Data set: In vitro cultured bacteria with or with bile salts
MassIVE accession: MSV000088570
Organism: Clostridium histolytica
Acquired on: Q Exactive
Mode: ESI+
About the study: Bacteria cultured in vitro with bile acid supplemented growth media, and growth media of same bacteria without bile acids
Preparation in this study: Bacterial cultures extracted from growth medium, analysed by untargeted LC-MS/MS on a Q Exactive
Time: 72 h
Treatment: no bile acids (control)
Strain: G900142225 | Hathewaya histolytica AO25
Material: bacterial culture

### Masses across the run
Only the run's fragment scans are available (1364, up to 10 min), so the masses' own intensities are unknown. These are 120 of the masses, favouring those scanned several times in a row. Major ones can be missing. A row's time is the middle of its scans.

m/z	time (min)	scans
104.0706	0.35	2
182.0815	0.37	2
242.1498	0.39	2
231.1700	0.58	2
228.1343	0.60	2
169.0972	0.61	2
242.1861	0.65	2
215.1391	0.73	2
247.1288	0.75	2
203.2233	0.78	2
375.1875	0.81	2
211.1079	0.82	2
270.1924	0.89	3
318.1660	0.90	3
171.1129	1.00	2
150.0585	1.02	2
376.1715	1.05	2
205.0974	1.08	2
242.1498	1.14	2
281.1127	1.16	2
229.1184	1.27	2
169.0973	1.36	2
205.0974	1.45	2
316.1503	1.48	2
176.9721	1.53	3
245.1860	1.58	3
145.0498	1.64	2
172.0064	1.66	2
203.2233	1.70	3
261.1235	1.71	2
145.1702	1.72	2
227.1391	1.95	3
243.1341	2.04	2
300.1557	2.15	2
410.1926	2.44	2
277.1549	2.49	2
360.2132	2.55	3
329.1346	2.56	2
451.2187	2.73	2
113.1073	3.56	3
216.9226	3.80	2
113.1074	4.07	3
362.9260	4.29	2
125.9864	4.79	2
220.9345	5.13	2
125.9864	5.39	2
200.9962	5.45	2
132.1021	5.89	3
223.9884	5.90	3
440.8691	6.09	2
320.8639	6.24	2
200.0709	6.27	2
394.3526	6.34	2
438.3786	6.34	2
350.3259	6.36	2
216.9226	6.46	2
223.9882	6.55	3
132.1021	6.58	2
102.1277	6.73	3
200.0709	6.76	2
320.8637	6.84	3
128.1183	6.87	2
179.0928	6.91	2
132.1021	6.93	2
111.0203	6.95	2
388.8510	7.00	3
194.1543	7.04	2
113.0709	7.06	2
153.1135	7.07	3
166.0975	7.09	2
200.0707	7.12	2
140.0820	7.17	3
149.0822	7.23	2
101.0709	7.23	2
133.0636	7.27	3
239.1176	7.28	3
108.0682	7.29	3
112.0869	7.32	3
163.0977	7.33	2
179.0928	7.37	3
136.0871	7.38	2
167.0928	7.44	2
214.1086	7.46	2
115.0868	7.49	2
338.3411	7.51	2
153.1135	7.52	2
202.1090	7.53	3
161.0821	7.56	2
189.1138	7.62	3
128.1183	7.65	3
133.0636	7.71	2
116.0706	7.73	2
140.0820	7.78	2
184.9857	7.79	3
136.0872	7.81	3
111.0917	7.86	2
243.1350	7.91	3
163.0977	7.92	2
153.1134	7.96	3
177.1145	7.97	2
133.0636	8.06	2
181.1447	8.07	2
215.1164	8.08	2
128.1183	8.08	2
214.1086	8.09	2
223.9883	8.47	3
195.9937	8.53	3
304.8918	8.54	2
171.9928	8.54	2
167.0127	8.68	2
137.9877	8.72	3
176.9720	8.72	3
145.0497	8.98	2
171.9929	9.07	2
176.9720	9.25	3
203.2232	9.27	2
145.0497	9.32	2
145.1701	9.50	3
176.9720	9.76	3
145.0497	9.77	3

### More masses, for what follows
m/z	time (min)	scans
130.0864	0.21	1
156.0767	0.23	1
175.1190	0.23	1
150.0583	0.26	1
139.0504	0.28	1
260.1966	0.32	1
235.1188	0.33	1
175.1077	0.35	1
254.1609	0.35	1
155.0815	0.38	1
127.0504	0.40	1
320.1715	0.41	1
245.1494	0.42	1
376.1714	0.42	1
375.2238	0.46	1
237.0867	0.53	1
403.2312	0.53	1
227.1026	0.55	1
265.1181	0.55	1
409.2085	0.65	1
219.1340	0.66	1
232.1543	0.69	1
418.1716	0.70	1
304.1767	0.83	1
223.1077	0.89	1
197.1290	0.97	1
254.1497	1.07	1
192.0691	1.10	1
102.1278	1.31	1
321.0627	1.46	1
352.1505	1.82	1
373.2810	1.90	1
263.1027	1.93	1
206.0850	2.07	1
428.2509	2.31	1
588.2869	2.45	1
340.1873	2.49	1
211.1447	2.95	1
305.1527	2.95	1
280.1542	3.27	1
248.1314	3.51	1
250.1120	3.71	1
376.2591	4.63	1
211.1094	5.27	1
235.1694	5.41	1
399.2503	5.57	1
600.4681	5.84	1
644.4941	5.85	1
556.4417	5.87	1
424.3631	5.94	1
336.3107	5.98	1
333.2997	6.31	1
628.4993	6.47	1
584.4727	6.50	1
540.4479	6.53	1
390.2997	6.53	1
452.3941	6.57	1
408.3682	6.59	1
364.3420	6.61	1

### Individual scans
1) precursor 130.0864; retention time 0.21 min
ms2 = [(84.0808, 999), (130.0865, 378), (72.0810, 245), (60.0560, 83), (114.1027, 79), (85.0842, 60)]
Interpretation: [M+H]+ of C6H11NO2; best candidate, uncertain: Pipecolic acid, O=C(O)C1CCCCN1. Estimated probability 0.63. Likely class: Carboxylic acids and derivatives.
Candidates for C6H11NO2 [M+H]+, with the chance of each:
- 0.63 Pipecolic acid, O=C(O)C1CCCCN1
- 0.37 none of these
Peak formulas, by exact mass:
- 72.0810: C4H10N+ loss of C2H2O2
- 84.0808: C5H10N+ loss of CH2O2
- 130.0865: C6H12NO2+ precursor

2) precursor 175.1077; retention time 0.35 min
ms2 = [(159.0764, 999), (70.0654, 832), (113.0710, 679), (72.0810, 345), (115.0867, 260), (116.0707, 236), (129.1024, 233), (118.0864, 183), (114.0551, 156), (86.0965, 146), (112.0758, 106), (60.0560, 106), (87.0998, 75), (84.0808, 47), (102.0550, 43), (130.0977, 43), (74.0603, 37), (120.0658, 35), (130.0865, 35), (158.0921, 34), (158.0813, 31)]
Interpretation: Tentatively Gly-Val, CC(C)C(NC(=O)CN)C(=O)O or a related isomer (C7H14N2O3, [M+H]+). Estimated probability 0.59.
Candidates for C7H14N2O3 [M+H]+, with the chance of each:
- 0.44 Gly-Val, CC(C)C(NC(=O)CN)C(=O)O
- 0.56 none of these
Peak formulas, by exact mass:
- 70.0654: C4H8N+ loss of C3H7NO3
- 72.0810: C4H10N+ loss of C3H5NO3
- 84.0808: C5H10N+ loss of C2H5NO3
- 86.0965: C5H12N+ loss of C2H3NO3
- 102.0550: C4H8NO2+ loss of C3H7NO
- 112.0758: C6H10NO+ loss of CH5NO2
- 113.0710: C5H9N2O+ loss of C2H6O2
- 114.0551: C5H8NO2+ loss of C2H7NO
- 115.0867: C5H11N2O+ loss of C2H4O2
- 116.0707: C5H10NO2+ loss of C2H5NO
- 118.0864: C5H12NO2+ loss of C2H3NO
- 129.1024: C6H13N2O+ loss of CH2O2
- 159.0764: C6H11N2O3+ loss of CH4

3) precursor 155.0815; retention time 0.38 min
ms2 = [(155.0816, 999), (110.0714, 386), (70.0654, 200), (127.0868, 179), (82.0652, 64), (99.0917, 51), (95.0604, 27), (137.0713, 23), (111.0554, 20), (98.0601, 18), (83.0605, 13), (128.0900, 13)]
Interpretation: Likely Cyclo-prolylglycine, O=C1NCC(=O)N2CCCC12 or a close isomer (C7H10N2O2, [M+H]+). Estimated probability 0.86.
Peak formulas, by exact mass:
- 70.0654: C4H8N+ loss of C3H3NO2
- 82.0652: C5H8N+ loss of C2H3NO2
- 95.0604: C5H7N2+ loss of C2H4O2
- 98.0601: C5H8NO+ loss of C2H3NO
- 99.0917: C5H11N2+ loss of C2O2
- 111.0554: C5H7N2O+ loss of C2H4O
- 127.0868: C6H11N2O+ loss of CO
- 137.0713: C7H9N2O+ loss of H2O
- 155.0816: C7H11N2O2+ precursor

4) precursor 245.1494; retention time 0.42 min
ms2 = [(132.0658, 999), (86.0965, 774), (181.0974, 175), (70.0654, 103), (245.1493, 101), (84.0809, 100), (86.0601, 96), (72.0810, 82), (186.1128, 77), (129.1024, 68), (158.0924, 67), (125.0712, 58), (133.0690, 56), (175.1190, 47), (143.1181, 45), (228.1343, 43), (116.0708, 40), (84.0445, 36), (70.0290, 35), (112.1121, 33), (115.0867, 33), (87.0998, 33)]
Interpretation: Tentatively CC(C)CC(N)C(=O)N1CC(O)CC1C(=O)O or a related isomer (C11H20N2O4, [M+H]+). Estimated probability 0.66.
Peak formulas, by exact mass:
- 70.0654: C4H8N+ loss of C7H13NO4
- 72.0810: C4H10N+ loss of C7H11NO4
- 84.0809: C5H10N+ loss of C6H11NO4
- 86.0601: C4H8NO+ loss of C7H13NO3
- 86.0965: C5H12N+ loss of C6H9NO4
- 125.0712: C6H9N2O+ loss of C5H12O3
- 129.1024: C6H13N2O+ loss of C5H8O3
- 132.0658: C5H10NO3+ loss of C6H11NO
- 143.1181: C7H15N2O+ loss of C4H6O3
- 181.0974: C9H13N2O2+
- 186.1128: C9H16NO3+ loss of C2H5NO
- 245.1493: C11H21N2O4+ precursor

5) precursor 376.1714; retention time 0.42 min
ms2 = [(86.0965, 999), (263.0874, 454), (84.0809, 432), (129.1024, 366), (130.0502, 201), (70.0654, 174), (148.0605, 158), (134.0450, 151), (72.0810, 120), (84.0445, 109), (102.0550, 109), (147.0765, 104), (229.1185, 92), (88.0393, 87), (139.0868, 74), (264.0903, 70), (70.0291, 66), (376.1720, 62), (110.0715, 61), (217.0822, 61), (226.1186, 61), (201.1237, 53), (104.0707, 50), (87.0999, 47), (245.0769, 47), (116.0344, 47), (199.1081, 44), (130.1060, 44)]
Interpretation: Tentatively Ile-Asp-Glu, CCC(C)C(N)C(=O)NC(CC(=O)O)C(=O)NC(CCC(=O)O)C(=O)O or a related isomer (C15H25N3O8, [M+H]+). Estimated probability 0.52.
Candidates for C15H25N3O8 [M+H]+, with the chance of each:
- 0.38 Ile-Asp-Glu, CCC(C)C(N)C(=O)NC(CC(=O)O)C(=O)NC(CCC(=O)O)C(=O)O
- 0.05 Leu-Asp-Glu, CC(C)CC(N)C(=O)NC(CC(=O)O)C(=O)NC(CCC(=O)O)C(=O)O
- 0.57 none of these
Peak formulas, by exact mass:
- 70.0291: C3H4NO+
- 70.0654: C4H8N+
- 72.0810: C4H10N+
- 84.0445: C4H6NO+
- 84.0809: C5H10N+
- 86.0965: C5H12N+
- 88.0393: C3H6NO2+
- 102.0550: C4H8NO2+
- 104.0707: C4H10NO2+
- 110.0715: C5H8N3+
- 116.0344: C4H6NO3+
- 129.1024: C6H13N2O+
- 130.0502: C5H8NO3+
- 134.0450: C4H8NO4+
- 139.0868: C7H11N2O+
- 147.0765: C5H11N2O3+
- 148.0605: C5H10NO4+
- 199.1081: C9H15N2O3+ loss of C6H11NO5
- 201.1237: C9H17N2O3+ loss of C6H9NO5
- 217.0822: C8H13N2O5+ loss of C7H13NO3
- 226.1186: C10H16N3O3+ loss of C5H10O5
- 229.1185: C10H17N2O4+ loss of C5H9NO4
- 245.0769: C9H13N2O6+ loss of C6H13NO2
- 263.0874: C9H15N2O7+ loss of C6H11NO
- 376.1720: C15H26N3O8+ precursor

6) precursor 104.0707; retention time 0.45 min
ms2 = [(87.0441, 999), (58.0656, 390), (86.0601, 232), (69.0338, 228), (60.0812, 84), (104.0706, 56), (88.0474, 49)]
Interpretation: C4H9NO2, seen as [M+H]+. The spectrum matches gamma-Aminobutyric acid, NCCCC(=O)O (MSI level 2). Could also be 3-aminoisobutanoic acid (CC(CN)C(=O)O).
Peak formulas, by exact mass:
- 60.0812: C3H10N+ loss of CO2
- 69.0338: C4H5O+ loss of H2O + NH3
- 86.0601: C4H8NO+ loss of H2O
- 87.0441: C4H7O2+ loss of NH3
- 104.0706: C4H10NO2+ precursor

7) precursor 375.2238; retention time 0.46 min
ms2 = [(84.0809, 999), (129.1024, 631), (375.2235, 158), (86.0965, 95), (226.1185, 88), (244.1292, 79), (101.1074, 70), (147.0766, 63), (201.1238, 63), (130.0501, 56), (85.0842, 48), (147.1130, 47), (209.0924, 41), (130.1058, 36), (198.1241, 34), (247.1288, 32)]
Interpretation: Tentatively Asp-Lys-Leu, CC(C)CC(NC(=O)C(CCCCN)NC(=O)C(N)CC(=O)O)C(=O)O or a related isomer (C16H30N4O6, [M+H]+). Estimated probability 0.52.
Candidates for C16H30N4O6 [M+H]+, with the chance of each:
- 0.10 Asp-Lys-Leu, CC(C)CC(NC(=O)C(CCCCN)NC(=O)C(N)CC(=O)O)C(=O)O
- 0.05 Asp-Lys-Ile, CCC(C)C(NC(=O)C(CCCCN)NC(=O)C(N)CC(=O)O)C(=O)O
- 0.85 none of these
Peak formulas, by exact mass:
- 84.0809: C5H10N+
- 86.0965: C5H12N+
- 101.1074: C5H13N2+
- 129.1024: C6H13N2O+
- 130.0501: C5H8NO3+
- 147.0766: C5H11N2O3+
- 147.1130: C6H15N2O2+
- 201.1238: C9H17N2O3+ loss of C7H14N2O3
- 226.1185: C10H16N3O3+ loss of C6H15NO3
- 244.1292: C10H18N3O4+ loss of C6H13NO2
- 375.2235: C16H31N4O6+ precursor

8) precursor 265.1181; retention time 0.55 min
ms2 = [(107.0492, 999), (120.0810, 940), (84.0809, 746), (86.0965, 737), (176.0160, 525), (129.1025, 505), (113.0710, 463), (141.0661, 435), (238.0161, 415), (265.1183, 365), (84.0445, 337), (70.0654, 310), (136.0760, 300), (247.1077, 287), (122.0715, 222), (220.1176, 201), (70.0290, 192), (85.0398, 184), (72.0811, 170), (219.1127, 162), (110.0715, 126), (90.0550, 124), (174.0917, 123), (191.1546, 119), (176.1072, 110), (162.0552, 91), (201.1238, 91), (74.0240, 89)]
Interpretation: Likely CC(O)C1NC(=O)C(Cc2ccc(O)cc2)NC1=O or a close isomer (C13H16N2O4, [M+H]+). Estimated probability 0.74. Likely class: Carboxylic acids and derivatives.
Peak formulas, by exact mass:
- 70.0290: C3H4NO+ loss of C10H13NO3
- 70.0654: C4H8N+ loss of C9H9NO4
- 72.0811: C4H10N+ loss of C9H7NO4
- 74.0240: C2H4NO2+ loss of C11H13NO2
- 84.0445: C4H6NO+ loss of C9H11NO3
- 84.0809: C5H10N+ loss of C8H7NO4
- 85.0398: C3H5N2O+ loss of C10H12O3
- 86.0965: C5H12N+ loss of C8H5NO4
- 90.0550: C3H8NO2+ loss of C10H9NO2
- 107.0492: C7H7O+ loss of C6H10N2O3
- 113.0710: C5H9N2O+ loss of C8H8O3
- 120.0810: C8H10N+ loss of C5H7NO4
- 129.1025: C6H13N2O+ loss of C7H4O3
- 136.0760: C8H10NO+ loss of C5H7NO3
- 141.0661: C6H9N2O2+ loss of C7H8O2
- 162.0552: C9H8NO2+ loss of C4H9NO2
- 174.0917: C11H12NO+ loss of C2H5NO3
- 176.1072: C11H14NO+ loss of C2H3NO3
- 219.1127: C12H15N2O2+ loss of CH2O2
- 247.1077: C13H15N2O3+ loss of H2O
- 265.1183: C13H17N2O4+ precursor

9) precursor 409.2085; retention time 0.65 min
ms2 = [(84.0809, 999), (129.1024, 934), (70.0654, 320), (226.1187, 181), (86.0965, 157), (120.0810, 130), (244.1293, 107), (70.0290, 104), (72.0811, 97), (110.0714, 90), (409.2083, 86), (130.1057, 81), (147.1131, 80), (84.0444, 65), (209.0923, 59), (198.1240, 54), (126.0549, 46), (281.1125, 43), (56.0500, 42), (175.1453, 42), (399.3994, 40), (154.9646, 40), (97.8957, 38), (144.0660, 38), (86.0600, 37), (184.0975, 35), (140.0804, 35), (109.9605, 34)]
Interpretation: Likely Asp-Lys-Phe, NCCCCC(NC(=O)C(N)CC(=O)O)C(=O)NC(Cc1ccccc1)C(=O)O or a close isomer (C19H28N4O6, [M+H]+). Estimated probability 0.75. Likely class: Polypeptides.
Peak formulas, by exact mass:
- 56.0500: C3H6N+
- 70.0290: C3H4NO+
- 70.0654: C4H8N+
- 72.0811: C4H10N+
- 84.0444: C4H6NO+
- 84.0809: C5H10N+
- 86.0965: C5H12N+
- 110.0714: C5H8N3+
- 120.0810: C8H10N+
- 126.0549: C6H8NO2+
- 129.1024: C6H13N2O+
- 147.1131: C6H15N2O2+
- 198.1240: C9H16N3O2+
- 209.0923: C10H13N2O3+
- 226.1187: C10H16N3O3+ loss of C9H13NO3
- 244.1293: C10H18N3O4+ loss of C9H11NO2
- 281.1125: C13H17N2O5+ loss of C6H12N2O
- 409.2083: C19H29N4O6+ precursor

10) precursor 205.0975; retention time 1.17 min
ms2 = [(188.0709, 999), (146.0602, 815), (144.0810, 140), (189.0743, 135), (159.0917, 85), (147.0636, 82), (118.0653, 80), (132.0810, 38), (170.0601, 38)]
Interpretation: C11H12N2O2, seen as [M+H]+. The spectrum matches Tryptophan, NC(Cc1c[nH]c2ccccc12)C(=O)O (MSI level 2). Alternative with the same formula: O=C(O)CNCc1c[nH]c2ccccc12.
Peak formulas, by exact mass:
- 118.0653: C8H8N+ loss of C3H5NO2
- 132.0810: C9H10N+ loss of C2H3NO2
- 144.0810: C10H10N+ loss of CH3NO2
- 146.0602: C9H8NO+ loss of C2H5NO
- 159.0917: C10H11N2+ loss of CH2O2
- 170.0601: C11H8NO+ loss of H2O + NH3
- 188.0709: C11H10NO2+ loss of NH3

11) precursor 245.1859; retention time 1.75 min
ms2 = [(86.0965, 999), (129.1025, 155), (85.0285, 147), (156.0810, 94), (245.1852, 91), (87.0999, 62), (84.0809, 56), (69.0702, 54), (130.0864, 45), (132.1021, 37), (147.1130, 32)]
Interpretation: C12H24N2O3, [M+H]+: Leucylleucine or an isomer (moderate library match). CC(C)CC(N)C(=O)NC(CC(C)C)C(=O)O The spectrum does not separate it from H-Leu-Ile-OH (CCC(C)C(NC(=O)C(N)CC(C)C)C(=O)O).
Peak formulas, by exact mass:
- 84.0809: C5H10N+ loss of C7H15NO3
- 86.0965: C5H12N+ loss of C7H13NO3
- 129.1025: C6H13N2O+ loss of C6H12O2
- 132.1021: C6H14NO2+ loss of C6H11NO
- 245.1852: C12H25N2O3+ precursor

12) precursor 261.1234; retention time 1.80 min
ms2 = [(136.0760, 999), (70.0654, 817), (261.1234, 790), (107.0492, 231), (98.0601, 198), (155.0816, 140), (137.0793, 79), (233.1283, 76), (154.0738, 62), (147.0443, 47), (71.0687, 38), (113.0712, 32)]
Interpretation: [M+H]+ of cyclo(tyrosyl-prolyl) (C14H16N2O3); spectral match. O=C1C(Cc2ccc(O)cc2)N=C(O)C2CCCN12.
Peak formulas, by exact mass:
- 70.0654: C4H8N+ pyrrolinium (proline/pyrrolidine immonium)
- 98.0601: C5H8NO+ loss of C9H9NO2
- 107.0492: C7H7O+ hydroxybenzyl
- 113.0712: C5H9N2O+ loss of C9H8O2
- 136.0760: C8H10NO+ tyrosine immonium
- 147.0443: C9H7O2+ loss of C5H10N2O
- 155.0816: C7H11N2O2+ (*C1N=C(O)C2CCCN2C1=O)
- 233.1283: C13H17N2O2+ loss of CO
- 261.1234: C14H17N2O3+ precursor

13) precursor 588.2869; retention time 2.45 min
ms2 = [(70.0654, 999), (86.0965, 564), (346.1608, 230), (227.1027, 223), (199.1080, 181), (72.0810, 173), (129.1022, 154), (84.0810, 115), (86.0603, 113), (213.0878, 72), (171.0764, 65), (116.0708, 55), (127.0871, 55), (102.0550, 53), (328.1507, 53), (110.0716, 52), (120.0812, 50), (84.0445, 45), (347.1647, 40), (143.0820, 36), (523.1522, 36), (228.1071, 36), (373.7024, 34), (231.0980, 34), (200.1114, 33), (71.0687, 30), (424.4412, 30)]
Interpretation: Tentatively CC(C)CC(N)C(=O)N1CCCC1C(=O)NC(CCC(=O)O)C(=O)NC(C(=O)NC(CCC(=O)O)C(=O)O)C(C)O or a related isomer (C25H41N5O11, [M+H]+). Estimated probability 0.51.
Peak formulas, by exact mass:
- 70.0654: C4H8N+
- 72.0810: C4H10N+
- 84.0445: C4H6NO+
- 84.0810: C5H10N+
- 86.0603: C4H8NO+
- 86.0965: C5H12N+
- 102.0550: C4H8NO2+
- 110.0716: C5H8N3+
- 116.0708: C5H10NO2+
- 120.0812: C8H10N+
- 127.0871: C6H11N2O+
- 129.1022: C6H13N2O+
- 171.0764: C7H11N2O3+
- 199.1080: C9H15N2O3+
- 213.0878: C9H13N2O4+
- 227.1027: C10H15N2O4+
- 328.1507: C14H22N3O6+
- 346.1608: C14H24N3O7+

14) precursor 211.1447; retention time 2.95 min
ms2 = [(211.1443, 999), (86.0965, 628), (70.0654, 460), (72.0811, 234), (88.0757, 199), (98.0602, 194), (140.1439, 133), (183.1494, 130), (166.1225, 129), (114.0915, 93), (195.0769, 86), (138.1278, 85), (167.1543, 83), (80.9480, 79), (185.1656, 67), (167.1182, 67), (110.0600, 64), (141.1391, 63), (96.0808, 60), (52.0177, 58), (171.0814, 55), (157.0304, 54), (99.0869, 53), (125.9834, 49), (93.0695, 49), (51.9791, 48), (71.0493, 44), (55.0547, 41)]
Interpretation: Likely Cyclo(proline-leucine), CC(C)CC1NC(=O)C2CCCN2C1=O or a close isomer (C11H18N2O2, [M+H]+). Estimated probability 0.73.
Candidates for C11H18N2O2 [M+H]+, with the chance of each:
- 0.39 Cyclo(proline-leucine), CC(C)CC1NC(=O)C2CCCN2C1=O
- 0.61 none of these
Peak formulas, by exact mass:
- 52.0177: C3H2N+ loss of C8H17NO2
- 55.0547: C4H7+ loss of C7H12N2O2
- 70.0654: C4H8N+ loss of C7H11NO2
- 71.0493: C4H7O+ loss of C7H12N2O
- 72.0811: C4H10N+ loss of C7H9NO2
- 86.0965: C5H12N+ loss of C6H7NO2
- 88.0757: C4H10NO+ loss of C7H9NO
- 93.0695: C7H9+ loss of C4H10N2O2
- 96.0808: C6H10N+ loss of C5H9NO2
- 98.0602: C5H8NO+ loss of C6H11NO
- 110.0600: C6H8NO+ loss of C5H11NO
- 114.0915: C6H12NO+ loss of C5H7NO
- 138.1278: C9H16N+ loss of C2H3NO2
- 140.1439: C9H18N+ loss of C2HNO2
- 141.1391: C8H17N2+ loss of C3H2O2
- 166.1225: C10H16NO+ loss of CH3NO
- 167.1182: C9H15N2O+ loss of C2H4O
- 167.1543: C10H19N2+ loss of CO2
- 183.1494: C10H19N2O+ loss of CO
- 211.1443: C11H19N2O2+ precursor

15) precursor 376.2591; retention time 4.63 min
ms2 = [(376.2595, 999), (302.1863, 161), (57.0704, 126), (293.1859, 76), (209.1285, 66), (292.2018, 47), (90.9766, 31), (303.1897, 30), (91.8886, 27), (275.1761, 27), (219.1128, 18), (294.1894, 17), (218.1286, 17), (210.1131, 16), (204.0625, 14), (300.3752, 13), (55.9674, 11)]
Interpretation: Likely CC(C)(C)C(=O)Nc1cc(NC(=O)C(C)(C)C)cc(NC(=O)C(C)(C)C)c1 (C21H33N3O3, [M+H]+). Estimated probability 0.74.
Candidates for C21H33N3O3 [M+H]+, with the chance of each:
- 0.74 CC(C)(C)C(=O)Nc1cc(NC(=O)C(C)(C)C)cc(NC(=O)C(C)(C)C)c1
- 0.26 none of these
Peak formulas, by exact mass:
- 57.0704: C4H9+ (*C(C)(C)C)
- 209.1285: C11H17N2O2+ loss of C10H17NO
- 210.1131: C11H16NO3+ loss of C10H18N2
- 218.1286: C12H16N3O+ loss of C9H18O2
- 219.1128: C12H15N2O2+ loss of C9H19NO
- 275.1761: C16H23N2O2+ (*c1cc(NC(=O)C(C)(C)C)cc(NC(=O)C(C)(C)C)c1)
- 292.2018: C16H26N3O2+ (*Nc1cc(NC(=O)C(C)(C)C)cc(NC(=O)C(C)(C)C)c1)
- 293.1859: C16H25N2O3+ loss of C5H9N
- 302.1863: C17H24N3O2+ loss of C4H10O
- 376.2595: C21H34N3O3+ precursor

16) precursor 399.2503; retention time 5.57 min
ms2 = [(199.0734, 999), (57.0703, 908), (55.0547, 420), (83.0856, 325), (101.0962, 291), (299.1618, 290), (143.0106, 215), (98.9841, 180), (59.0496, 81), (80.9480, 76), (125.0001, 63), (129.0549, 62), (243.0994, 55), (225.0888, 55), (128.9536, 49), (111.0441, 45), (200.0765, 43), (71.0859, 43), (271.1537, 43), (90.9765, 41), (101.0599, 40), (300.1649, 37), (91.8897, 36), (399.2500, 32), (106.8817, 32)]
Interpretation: Tri(butoxyethyl)phosphate, CCCCOCCOP(=O)(OCCOCCCC)OCCOCCCC; C18H39O7P, [M+H]+. No standard was run. Estimated probability 0.96.
Candidates for C18H39O7P [M+H]+, with the chance of each:
- 0.96 Tri(butoxyethyl)phosphate, CCCCOCCOP(=O)(OCCOCCCC)OCCOCCCC
- 0.04 none of these
Peak formulas, by exact mass:
- 55.0547: C4H7+
- 57.0703: C4H9+ (*CCCC)
- 59.0496: C3H7O+
- 71.0859: C5H11+
- 83.0856: C6H11+
- 98.9841: H4O4P+
- 101.0599: C5H9O2+
- 101.0962: C6H13O+ (*CCOCCCC)
- 111.0441: C6H7O2+
- 125.0001: C2H6O4P+
- 129.0549: C6H9O3+
- 143.0106: C2H8O5P+
- 199.0734: C6H16O5P+
- 225.0888: C8H18O5P+ loss of C10H22O2
- 243.0994: C8H20O6P+ loss of C10H20O
- 299.1618: C12H28O6P+ (*OP(=O)(OCCOCCCC)OCCOCCCC)
- 399.2500: C18H40O7P+ precursor

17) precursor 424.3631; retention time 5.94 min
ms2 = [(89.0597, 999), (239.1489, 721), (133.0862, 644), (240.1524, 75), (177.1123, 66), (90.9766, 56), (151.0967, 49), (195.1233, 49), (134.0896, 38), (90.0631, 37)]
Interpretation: Likely Laureth-5, CCCCCCCCCCCCOCCOCCOCCOCCOCCO or a close isomer (C22H46O6, [M+NH4]+). Estimated probability 0.78.
Candidates for C22H46O6 [M+NH4]+, with the chance of each:
- 0.49 Laureth-5, CCCCCCCCCCCCOCCOCCOCCOCCOCCO
- 0.17 CCCCCCCCCCC(C)OCCOCCOCCOCCOCCO
- 0.09 CCCCCCCCCC(CC)OCCOCCOCCOCCOCCO
- 0.04 CCCCCCCC(CCCC)OCCOCCOCCOCCOCCO
- 0.21 none of these
Peak formulas, by exact mass:
- 151.0967: C6H15O4+
- 195.1233: C8H19O5+
- 239.1489: C10H23O6+ loss of C12H27N

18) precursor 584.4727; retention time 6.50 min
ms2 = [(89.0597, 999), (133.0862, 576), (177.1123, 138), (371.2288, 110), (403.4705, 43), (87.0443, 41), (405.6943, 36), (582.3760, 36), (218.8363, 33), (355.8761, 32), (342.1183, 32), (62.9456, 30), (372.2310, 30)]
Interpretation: Tentatively CCCCCCCCCCCCCCOCCOCCOCCOCCOCCOCCOCCOCCO or a related isomer (C30H62O9, [M+NH4]+). Estimated probability 0.59.
Peak formulas, by exact mass:
- 87.0443: C4H7O2+
- 89.0597: C4H9O2+
- 133.0862: C6H13O3+
- 177.1123: C8H17O4+
- 371.2288: C16H35O9+

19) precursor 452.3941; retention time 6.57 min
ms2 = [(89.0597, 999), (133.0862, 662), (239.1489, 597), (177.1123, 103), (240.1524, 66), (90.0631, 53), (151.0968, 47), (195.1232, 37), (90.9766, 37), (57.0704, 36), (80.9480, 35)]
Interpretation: Likely CCCCCCCCCCCCCCOCCOCCOCCOCCOCCO or a close isomer (C24H50O6, [M+NH4]+). Estimated probability 0.74.
Peak formulas, by exact mass:
- 151.0968: C6H15O4+
- 239.1489: C10H23O6+

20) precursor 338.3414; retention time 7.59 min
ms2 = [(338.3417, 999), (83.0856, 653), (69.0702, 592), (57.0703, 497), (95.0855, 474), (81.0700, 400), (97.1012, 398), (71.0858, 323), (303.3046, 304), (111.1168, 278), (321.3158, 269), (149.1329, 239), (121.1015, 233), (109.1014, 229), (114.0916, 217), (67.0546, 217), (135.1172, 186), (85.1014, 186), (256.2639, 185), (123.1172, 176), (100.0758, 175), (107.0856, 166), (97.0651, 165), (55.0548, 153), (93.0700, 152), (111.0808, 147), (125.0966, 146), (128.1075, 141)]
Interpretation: FA 22:1 amide, C22H43NO, [M+H]+ (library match).
Peak formulas, by exact mass:
- 55.0548: C4H7+
- 57.0703: C4H9+
- 67.0546: C5H7+
- 69.0702: C5H9+
- 71.0858: C5H11+
- 81.0700: C6H9+
- 83.0856: C6H11+
- 85.1014: C6H13+
- 93.0700: C7H9+
- 95.0855: C7H11+
- 97.0651: C6H9O+
- 97.1012: C7H13+
- 100.0758: C5H10NO+
- 107.0856: C8H11+
- 109.1014: C8H13+
- 111.0808: C7H11O+
- 111.1168: C8H15+
- 114.0916: C6H12NO+
- 121.1015: C9H13+
- 123.1172: C9H15+
- 125.0966: C8H13O+
- 128.1075: C7H14NO+
- 135.1172: C10H15+
- 149.1329: C11H17+
- 303.3046: C22H39+ loss of H2O + NH3
- 321.3158: C22H41O+ loss of NH3
- 338.3417: C22H44NO+ precursor

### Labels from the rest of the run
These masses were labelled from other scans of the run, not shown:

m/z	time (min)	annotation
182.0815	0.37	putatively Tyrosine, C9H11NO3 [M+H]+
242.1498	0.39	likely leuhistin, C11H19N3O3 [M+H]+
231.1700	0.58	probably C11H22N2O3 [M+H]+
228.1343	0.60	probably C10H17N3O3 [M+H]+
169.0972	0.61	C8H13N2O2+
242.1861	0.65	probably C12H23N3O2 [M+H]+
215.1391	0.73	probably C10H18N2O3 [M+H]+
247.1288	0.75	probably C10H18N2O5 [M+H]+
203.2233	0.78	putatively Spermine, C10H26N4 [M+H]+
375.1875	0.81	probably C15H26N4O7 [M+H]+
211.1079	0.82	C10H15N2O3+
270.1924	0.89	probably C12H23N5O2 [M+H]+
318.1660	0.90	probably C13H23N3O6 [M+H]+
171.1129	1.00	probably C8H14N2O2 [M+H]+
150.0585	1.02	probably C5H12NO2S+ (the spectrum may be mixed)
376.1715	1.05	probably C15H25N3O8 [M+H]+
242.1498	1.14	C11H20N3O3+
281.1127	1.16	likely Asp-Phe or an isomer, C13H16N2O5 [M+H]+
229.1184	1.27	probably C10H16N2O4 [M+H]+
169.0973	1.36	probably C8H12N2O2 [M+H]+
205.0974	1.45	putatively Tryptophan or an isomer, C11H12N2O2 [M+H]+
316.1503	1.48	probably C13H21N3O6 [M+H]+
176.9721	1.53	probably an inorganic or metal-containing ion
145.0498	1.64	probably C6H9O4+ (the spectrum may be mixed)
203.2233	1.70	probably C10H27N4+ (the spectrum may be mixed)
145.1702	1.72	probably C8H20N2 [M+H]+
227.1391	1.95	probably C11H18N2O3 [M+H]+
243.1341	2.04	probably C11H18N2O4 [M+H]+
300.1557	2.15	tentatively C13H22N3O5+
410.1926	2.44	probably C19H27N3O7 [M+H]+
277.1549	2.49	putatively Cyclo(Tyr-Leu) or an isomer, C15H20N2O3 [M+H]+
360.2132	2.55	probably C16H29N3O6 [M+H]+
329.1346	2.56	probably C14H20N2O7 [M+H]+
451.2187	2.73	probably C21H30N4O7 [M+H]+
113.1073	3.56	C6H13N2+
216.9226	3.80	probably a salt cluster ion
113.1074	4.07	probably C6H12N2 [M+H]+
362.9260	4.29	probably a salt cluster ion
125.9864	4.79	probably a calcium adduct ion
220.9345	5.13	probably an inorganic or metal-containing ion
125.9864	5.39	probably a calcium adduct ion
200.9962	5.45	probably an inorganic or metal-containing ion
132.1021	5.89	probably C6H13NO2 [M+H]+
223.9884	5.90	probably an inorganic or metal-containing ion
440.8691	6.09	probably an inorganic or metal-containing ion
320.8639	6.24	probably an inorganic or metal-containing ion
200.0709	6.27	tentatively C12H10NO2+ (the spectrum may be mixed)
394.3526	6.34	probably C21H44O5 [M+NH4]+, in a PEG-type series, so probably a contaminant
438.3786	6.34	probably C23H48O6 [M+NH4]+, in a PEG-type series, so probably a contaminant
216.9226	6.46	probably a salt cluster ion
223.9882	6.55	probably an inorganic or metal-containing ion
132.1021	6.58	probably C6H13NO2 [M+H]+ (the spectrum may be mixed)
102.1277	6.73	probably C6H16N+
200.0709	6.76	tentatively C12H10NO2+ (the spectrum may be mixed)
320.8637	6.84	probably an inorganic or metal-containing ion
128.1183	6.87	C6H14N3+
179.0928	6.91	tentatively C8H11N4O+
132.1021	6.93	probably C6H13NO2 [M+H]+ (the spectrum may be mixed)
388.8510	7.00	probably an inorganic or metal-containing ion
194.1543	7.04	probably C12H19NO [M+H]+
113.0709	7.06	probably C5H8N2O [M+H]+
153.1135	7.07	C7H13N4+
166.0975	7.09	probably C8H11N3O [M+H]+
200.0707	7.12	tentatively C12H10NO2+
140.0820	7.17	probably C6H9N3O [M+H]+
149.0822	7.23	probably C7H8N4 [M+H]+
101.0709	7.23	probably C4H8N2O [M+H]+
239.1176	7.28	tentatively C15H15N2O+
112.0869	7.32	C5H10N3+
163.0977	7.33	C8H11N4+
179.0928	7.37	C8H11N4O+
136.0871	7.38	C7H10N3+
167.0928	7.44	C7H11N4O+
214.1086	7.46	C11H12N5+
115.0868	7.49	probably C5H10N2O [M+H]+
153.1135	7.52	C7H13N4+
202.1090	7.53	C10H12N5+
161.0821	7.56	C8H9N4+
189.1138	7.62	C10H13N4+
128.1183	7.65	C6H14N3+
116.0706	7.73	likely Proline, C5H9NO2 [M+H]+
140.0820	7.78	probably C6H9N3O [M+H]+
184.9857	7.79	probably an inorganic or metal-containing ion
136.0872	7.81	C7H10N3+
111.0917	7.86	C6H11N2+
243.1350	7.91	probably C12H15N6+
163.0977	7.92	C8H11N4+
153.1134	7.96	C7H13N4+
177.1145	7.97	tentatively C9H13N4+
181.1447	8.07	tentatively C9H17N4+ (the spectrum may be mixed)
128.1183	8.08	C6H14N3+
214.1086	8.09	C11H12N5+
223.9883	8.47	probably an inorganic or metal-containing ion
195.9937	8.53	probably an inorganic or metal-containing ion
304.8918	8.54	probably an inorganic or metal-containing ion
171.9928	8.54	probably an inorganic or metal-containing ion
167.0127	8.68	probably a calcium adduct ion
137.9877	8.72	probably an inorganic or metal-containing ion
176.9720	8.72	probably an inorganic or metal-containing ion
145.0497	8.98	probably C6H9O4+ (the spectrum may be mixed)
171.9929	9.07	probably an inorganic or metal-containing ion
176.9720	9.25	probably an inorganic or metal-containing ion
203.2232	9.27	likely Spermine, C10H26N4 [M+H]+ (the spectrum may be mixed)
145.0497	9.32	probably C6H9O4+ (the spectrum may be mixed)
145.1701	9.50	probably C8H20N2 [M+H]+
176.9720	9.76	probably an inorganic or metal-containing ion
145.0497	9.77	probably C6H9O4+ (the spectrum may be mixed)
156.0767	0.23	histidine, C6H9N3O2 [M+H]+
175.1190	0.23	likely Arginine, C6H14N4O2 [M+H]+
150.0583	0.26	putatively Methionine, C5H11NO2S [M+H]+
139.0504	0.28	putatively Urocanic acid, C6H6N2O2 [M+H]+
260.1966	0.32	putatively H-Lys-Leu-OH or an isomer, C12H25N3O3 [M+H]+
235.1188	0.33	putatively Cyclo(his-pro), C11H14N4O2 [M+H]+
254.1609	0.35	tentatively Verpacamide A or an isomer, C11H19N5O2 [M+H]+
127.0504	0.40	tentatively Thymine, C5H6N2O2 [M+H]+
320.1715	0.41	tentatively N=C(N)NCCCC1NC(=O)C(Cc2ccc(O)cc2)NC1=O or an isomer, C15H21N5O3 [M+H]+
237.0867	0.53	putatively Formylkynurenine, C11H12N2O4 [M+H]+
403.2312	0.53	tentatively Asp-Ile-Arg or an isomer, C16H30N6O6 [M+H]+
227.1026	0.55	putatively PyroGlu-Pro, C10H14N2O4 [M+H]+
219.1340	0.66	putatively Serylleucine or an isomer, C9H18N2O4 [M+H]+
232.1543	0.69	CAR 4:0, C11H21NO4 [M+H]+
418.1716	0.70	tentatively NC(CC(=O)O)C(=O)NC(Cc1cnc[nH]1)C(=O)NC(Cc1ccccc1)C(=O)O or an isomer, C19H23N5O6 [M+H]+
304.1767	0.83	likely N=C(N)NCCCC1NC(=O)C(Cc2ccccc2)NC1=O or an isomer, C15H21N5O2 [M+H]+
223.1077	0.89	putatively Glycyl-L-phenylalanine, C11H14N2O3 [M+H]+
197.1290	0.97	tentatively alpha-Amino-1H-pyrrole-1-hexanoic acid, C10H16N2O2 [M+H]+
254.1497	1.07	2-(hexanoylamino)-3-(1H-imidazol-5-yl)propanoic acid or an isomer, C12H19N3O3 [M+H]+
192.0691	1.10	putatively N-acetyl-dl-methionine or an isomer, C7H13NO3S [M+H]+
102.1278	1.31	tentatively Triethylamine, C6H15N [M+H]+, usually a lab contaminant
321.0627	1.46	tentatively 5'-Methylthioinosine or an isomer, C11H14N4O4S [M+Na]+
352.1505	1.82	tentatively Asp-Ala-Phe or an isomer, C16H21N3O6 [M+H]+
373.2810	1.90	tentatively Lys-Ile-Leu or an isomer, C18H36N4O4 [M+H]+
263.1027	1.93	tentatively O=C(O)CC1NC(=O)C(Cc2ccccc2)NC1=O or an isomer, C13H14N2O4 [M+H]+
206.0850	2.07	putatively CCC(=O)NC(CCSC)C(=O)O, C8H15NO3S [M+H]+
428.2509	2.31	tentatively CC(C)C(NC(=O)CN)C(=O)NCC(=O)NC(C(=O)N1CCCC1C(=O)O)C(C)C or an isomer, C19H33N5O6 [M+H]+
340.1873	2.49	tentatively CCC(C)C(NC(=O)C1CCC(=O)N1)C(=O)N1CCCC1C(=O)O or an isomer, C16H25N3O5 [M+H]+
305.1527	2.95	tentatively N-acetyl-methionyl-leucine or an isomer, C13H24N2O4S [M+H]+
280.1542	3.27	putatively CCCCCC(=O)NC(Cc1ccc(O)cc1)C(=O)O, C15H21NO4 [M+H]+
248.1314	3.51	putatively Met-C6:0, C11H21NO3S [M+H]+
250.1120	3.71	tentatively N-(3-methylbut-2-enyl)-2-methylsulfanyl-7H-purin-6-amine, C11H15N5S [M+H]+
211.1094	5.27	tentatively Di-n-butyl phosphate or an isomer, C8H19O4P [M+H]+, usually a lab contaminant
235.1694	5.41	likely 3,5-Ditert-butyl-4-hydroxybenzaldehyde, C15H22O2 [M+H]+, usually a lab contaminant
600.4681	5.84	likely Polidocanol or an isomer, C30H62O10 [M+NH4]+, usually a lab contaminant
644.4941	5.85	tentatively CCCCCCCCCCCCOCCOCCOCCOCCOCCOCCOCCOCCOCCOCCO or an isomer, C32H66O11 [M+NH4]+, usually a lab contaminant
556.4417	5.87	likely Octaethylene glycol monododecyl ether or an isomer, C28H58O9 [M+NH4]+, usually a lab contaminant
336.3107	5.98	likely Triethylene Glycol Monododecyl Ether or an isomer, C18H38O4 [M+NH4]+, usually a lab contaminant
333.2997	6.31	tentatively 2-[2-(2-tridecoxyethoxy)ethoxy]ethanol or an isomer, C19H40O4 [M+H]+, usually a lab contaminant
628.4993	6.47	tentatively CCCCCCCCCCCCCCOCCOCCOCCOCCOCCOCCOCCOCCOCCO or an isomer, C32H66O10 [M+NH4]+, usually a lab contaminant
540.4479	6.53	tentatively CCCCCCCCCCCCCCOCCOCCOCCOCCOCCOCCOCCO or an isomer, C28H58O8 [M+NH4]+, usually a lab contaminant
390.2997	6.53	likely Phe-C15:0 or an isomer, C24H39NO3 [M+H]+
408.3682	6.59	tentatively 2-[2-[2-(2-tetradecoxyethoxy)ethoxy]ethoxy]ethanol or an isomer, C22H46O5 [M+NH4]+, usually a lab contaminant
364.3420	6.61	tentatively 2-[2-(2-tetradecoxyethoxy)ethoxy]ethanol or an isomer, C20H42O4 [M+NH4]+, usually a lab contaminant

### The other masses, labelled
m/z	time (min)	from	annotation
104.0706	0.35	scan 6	putatively gamma-Aminobutyric acid or an isomer, C4H9NO2 [M+H]+
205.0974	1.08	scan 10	putatively Tryptophan or an isomer, C11H12N2O2 [M+H]+
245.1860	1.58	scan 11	tentatively Leucylleucine or an isomer, C12H24N2O3 [M+H]+
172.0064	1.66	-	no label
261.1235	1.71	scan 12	putatively cyclo(tyrosyl-prolyl), C14H16N2O3 [M+H]+
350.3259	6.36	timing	probably [M+NH4]+ of the molecule that gives 333.2997 (tentatively 2-[2-(2-tridecoxyethoxy)ethoxy]ethanol or an isomer), usually a lab contaminant
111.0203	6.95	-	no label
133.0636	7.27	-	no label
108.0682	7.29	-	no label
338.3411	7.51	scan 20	putatively FA 22:1 amide, C22H43NO [M+H]+, usually a lab contaminant
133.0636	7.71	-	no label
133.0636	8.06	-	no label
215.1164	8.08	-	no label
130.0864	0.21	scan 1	tentatively Pipecolic acid, C6H11NO2 [M+H]+
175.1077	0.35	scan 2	tentatively Gly-Val or an isomer, C7H14N2O3 [M+H]+
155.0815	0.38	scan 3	likely Cyclo-prolylglycine or an isomer, C7H10N2O2 [M+H]+
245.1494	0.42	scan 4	tentatively CC(C)CC(N)C(=O)N1CC(O)CC1C(=O)O or an isomer, C11H20N2O4 [M+H]+
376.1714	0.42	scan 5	tentatively Ile-Asp-Glu or an isomer, C15H25N3O8 [M+H]+
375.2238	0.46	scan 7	tentatively Asp-Lys-Leu or an isomer, C16H30N4O6 [M+H]+
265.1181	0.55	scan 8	likely CC(O)C1NC(=O)C(Cc2ccc(O)cc2)NC1=O or an isomer, C13H16N2O4 [M+H]+
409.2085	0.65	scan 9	likely Asp-Lys-Phe or an isomer, C19H28N4O6 [M+H]+
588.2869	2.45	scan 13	tentatively CC(C)CC(N)C(=O)N1CCCC1C(=O)NC(CCC(=O)O)C(=O)NC(C(=O)NC(CCC(=O)O)C(=O)O)C(C)O or an isomer, C25H41N5O11 [M+H]+
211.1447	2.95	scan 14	likely Cyclo(proline-leucine) or an isomer, C11H18N2O2 [M+H]+
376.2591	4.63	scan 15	likely CC(C)(C)C(=O)Nc1cc(NC(=O)C(C)(C)C)cc(NC(=O)C(C)(C)C)c1, C21H33N3O3 [M+H]+, usually a lab contaminant
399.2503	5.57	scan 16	Tri(butoxyethyl)phosphate, C18H39O7P [M+H]+, usually a lab contaminant
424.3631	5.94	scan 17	likely Laureth-5 or an isomer, C22H46O6 [M+NH4]+, usually a lab contaminant
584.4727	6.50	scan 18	tentatively CCCCCCCCCCCCCCOCCOCCOCCOCCOCCOCCOCCOCCO or an isomer, C30H62O9 [M+NH4]+, usually a lab contaminant
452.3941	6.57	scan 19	likely CCCCCCCCCCCCCCOCCOCCOCCOCCOCCO or an isomer, C24H50O6 [M+NH4]+, usually a lab contaminant

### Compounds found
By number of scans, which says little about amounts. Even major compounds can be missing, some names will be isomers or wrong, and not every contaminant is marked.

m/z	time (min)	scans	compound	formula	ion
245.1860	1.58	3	tentatively Leucylleucine or an isomer	C12H24N2O3	[M+H]+
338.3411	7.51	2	putatively FA 22:1 amide, usually a lab contaminant	C22H43NO	[M+H]+
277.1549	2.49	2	putatively Cyclo(Tyr-Leu) or an isomer	C15H20N2O3	[M+H]+
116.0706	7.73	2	likely Proline	C5H9NO2	[M+H]+
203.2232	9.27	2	likely Spermine (the spectrum may be mixed)	C10H26N4	[M+H]+
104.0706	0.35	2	putatively gamma-Aminobutyric acid or an isomer	C4H9NO2	[M+H]+
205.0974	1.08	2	putatively Tryptophan or an isomer	C11H12N2O2	[M+H]+
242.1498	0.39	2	likely leuhistin	C11H19N3O3	[M+H]+
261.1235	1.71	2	putatively cyclo(tyrosyl-prolyl)	C14H16N2O3	[M+H]+
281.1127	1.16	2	likely Asp-Phe or an isomer	C13H16N2O5	[M+H]+
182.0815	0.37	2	putatively Tyrosine	C9H11NO3	[M+H]+
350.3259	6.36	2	tentatively 2-[2-(2-tridecoxyethoxy)ethoxy]ethanol or an isomer, usually a lab contaminant	C19H40O4	probably [M+NH4]+
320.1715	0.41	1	tentatively N=C(N)NCCCC1NC(=O)C(Cc2ccc(O)cc2)NC1=O or an isomer	C15H21N5O3	[M+H]+
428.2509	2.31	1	tentatively CC(C)C(NC(=O)CN)C(=O)NCC(=O)NC(C(=O)N1CCCC1C(=O)O)C(C)C or an isomer	C19H33N5O6	[M+H]+
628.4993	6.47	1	tentatively CCCCCCCCCCCCCCOCCOCCOCCOCCOCCOCCOCCOCCOCCO or an isomer, usually a lab contaminant	C32H66O10	[M+NH4]+
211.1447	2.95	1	likely Cyclo(proline-leucine) or an isomer	C11H18N2O2	[M+H]+
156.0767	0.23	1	histidine	C6H9N3O2	[M+H]+
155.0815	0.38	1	likely Cyclo-prolylglycine or an isomer	C7H10N2O2	[M+H]+
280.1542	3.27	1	putatively CCCCCC(=O)NC(Cc1ccc(O)cc1)C(=O)O	C15H21NO4	[M+H]+
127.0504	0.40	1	tentatively Thymine	C5H6N2O2	[M+H]+
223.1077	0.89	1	putatively Glycyl-L-phenylalanine	C11H14N2O3	[M+H]+
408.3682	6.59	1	tentatively 2-[2-[2-(2-tetradecoxyethoxy)ethoxy]ethoxy]ethanol or an isomer, usually a lab contaminant	C22H46O5	[M+NH4]+
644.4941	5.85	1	tentatively CCCCCCCCCCCCOCCOCCOCCOCCOCCOCCOCCOCCOCCOCCO or an isomer, usually a lab contaminant	C32H66O11	[M+NH4]+
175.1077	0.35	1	tentatively Gly-Val or an isomer	C7H14N2O3	[M+H]+
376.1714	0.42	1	tentatively Ile-Asp-Glu or an isomer	C15H25N3O8	[M+H]+
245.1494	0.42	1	tentatively CC(C)CC(N)C(=O)N1CC(O)CC1C(=O)O or an isomer	C11H20N2O4	[M+H]+
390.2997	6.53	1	likely Phe-C15:0 or an isomer	C24H39NO3	[M+H]+
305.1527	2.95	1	tentatively N-acetyl-methionyl-leucine or an isomer	C13H24N2O4S	[M+H]+
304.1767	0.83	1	likely N=C(N)NCCCC1NC(=O)C(Cc2ccccc2)NC1=O or an isomer	C15H21N5O2	[M+H]+
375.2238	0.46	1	tentatively Asp-Lys-Leu or an isomer	C16H30N4O6	[M+H]+
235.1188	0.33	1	putatively Cyclo(his-pro)	C11H14N4O2	[M+H]+
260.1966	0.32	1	putatively H-Lys-Leu-OH or an isomer	C12H25N3O3	[M+H]+
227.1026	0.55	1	putatively PyroGlu-Pro	C10H14N2O4	[M+H]+
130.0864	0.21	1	tentatively Pipecolic acid	C6H11NO2	[M+H]+
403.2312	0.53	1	tentatively Asp-Ile-Arg or an isomer	C16H30N6O6	[M+H]+
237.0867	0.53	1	putatively Formylkynurenine	C11H12N2O4	[M+H]+
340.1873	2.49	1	tentatively CCC(C)C(NC(=O)C1CCC(=O)N1)C(=O)N1CCCC1C(=O)O or an isomer	C16H25N3O5	[M+H]+
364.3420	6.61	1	tentatively 2-[2-(2-tetradecoxyethoxy)ethoxy]ethanol or an isomer, usually a lab contaminant	C20H42O4	[M+NH4]+
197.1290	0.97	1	tentatively alpha-Amino-1H-pyrrole-1-hexanoic acid	C10H16N2O2	[M+H]+
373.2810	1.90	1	tentatively Lys-Ile-Leu or an isomer	C18H36N4O4	[M+H]+
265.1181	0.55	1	likely CC(O)C1NC(=O)C(Cc2ccc(O)cc2)NC1=O or an isomer	C13H16N2O4	[M+H]+
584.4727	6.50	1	tentatively CCCCCCCCCCCCCCOCCOCCOCCOCCOCCOCCOCCOCCO or an isomer, usually a lab contaminant	C30H62O9	[M+NH4]+
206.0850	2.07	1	putatively CCC(=O)NC(CCSC)C(=O)O	C8H15NO3S	[M+H]+
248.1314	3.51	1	putatively Met-C6:0	C11H21NO3S	[M+H]+
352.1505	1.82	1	tentatively Asp-Ala-Phe or an isomer	C16H21N3O6	[M+H]+
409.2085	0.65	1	likely Asp-Lys-Phe or an isomer	C19H28N4O6	[M+H]+
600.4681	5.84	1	likely Polidocanol or an isomer, usually a lab contaminant	C30H62O10	[M+NH4]+
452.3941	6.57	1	likely CCCCCCCCCCCCCCOCCOCCOCCOCCOCCO or an isomer, usually a lab contaminant	C24H50O6	[M+NH4]+
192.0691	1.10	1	putatively N-acetyl-dl-methionine or an isomer	C7H13NO3S	[M+H]+
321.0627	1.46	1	tentatively 5'-Methylthioinosine or an isomer	C11H14N4O4S	[M+Na]+
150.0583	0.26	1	putatively Methionine	C5H11NO2S	[M+H]+
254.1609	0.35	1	tentatively Verpacamide A or an isomer	C11H19N5O2	[M+H]+
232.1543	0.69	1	CAR 4:0	C11H21NO4	[M+H]+
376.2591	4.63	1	likely CC(C)(C)C(=O)Nc1cc(NC(=O)C(C)(C)C)cc(NC(=O)C(C)(C)C)c1, usually a lab contaminant	C21H33N3O3	[M+H]+
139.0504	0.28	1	putatively Urocanic acid	C6H6N2O2	[M+H]+
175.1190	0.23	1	likely Arginine	C6H14N4O2	[M+H]+
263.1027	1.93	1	tentatively O=C(O)CC1NC(=O)C(Cc2ccccc2)NC1=O or an isomer	C13H14N2O4	[M+H]+
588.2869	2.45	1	tentatively CC(C)CC(N)C(=O)N1CCCC1C(=O)NC(CCC(=O)O)C(=O)NC(C(=O)NC(CCC(=O)O)C(=O)O)C(C)O or an isomer	C25H41N5O11	[M+H]+
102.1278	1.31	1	tentatively Triethylamine, usually a lab contaminant	C6H15N	[M+H]+
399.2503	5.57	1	Tri(butoxyethyl)phosphate, usually a lab contaminant	C18H39O7P	[M+H]+
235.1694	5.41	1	likely 3,5-Ditert-butyl-4-hydroxybenzaldehyde, usually a lab contaminant	C15H22O2	[M+H]+
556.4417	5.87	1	likely Octaethylene glycol monododecyl ether or an isomer, usually a lab contaminant	C28H58O9	[M+NH4]+
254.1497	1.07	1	2-(hexanoylamino)-3-(1H-imidazol-5-yl)propanoic acid or an isomer	C12H19N3O3	[M+H]+
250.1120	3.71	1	tentatively N-(3-methylbut-2-enyl)-2-methylsulfanyl-7H-purin-6-amine	C11H15N5S	[M+H]+
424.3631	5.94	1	likely Laureth-5 or an isomer, usually a lab contaminant	C22H46O6	[M+NH4]+
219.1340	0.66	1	putatively Serylleucine or an isomer	C9H18N2O4	[M+H]+
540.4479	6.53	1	tentatively CCCCCCCCCCCCCCOCCOCCOCCOCCOCCOCCOCCO or an isomer, usually a lab contaminant	C28H58O8	[M+NH4]+
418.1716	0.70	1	tentatively NC(CC(=O)O)C(=O)NC(Cc1cnc[nH]1)C(=O)NC(Cc1ccccc1)C(=O)O or an isomer	C19H23N5O6	[M+H]+
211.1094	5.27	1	tentatively Di-n-butyl phosphate or an isomer, usually a lab contaminant	C8H19O4P	[M+H]+
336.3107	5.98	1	likely Triethylene Glycol Monododecyl Ether or an isomer, usually a lab contaminant	C18H38O4	[M+NH4]+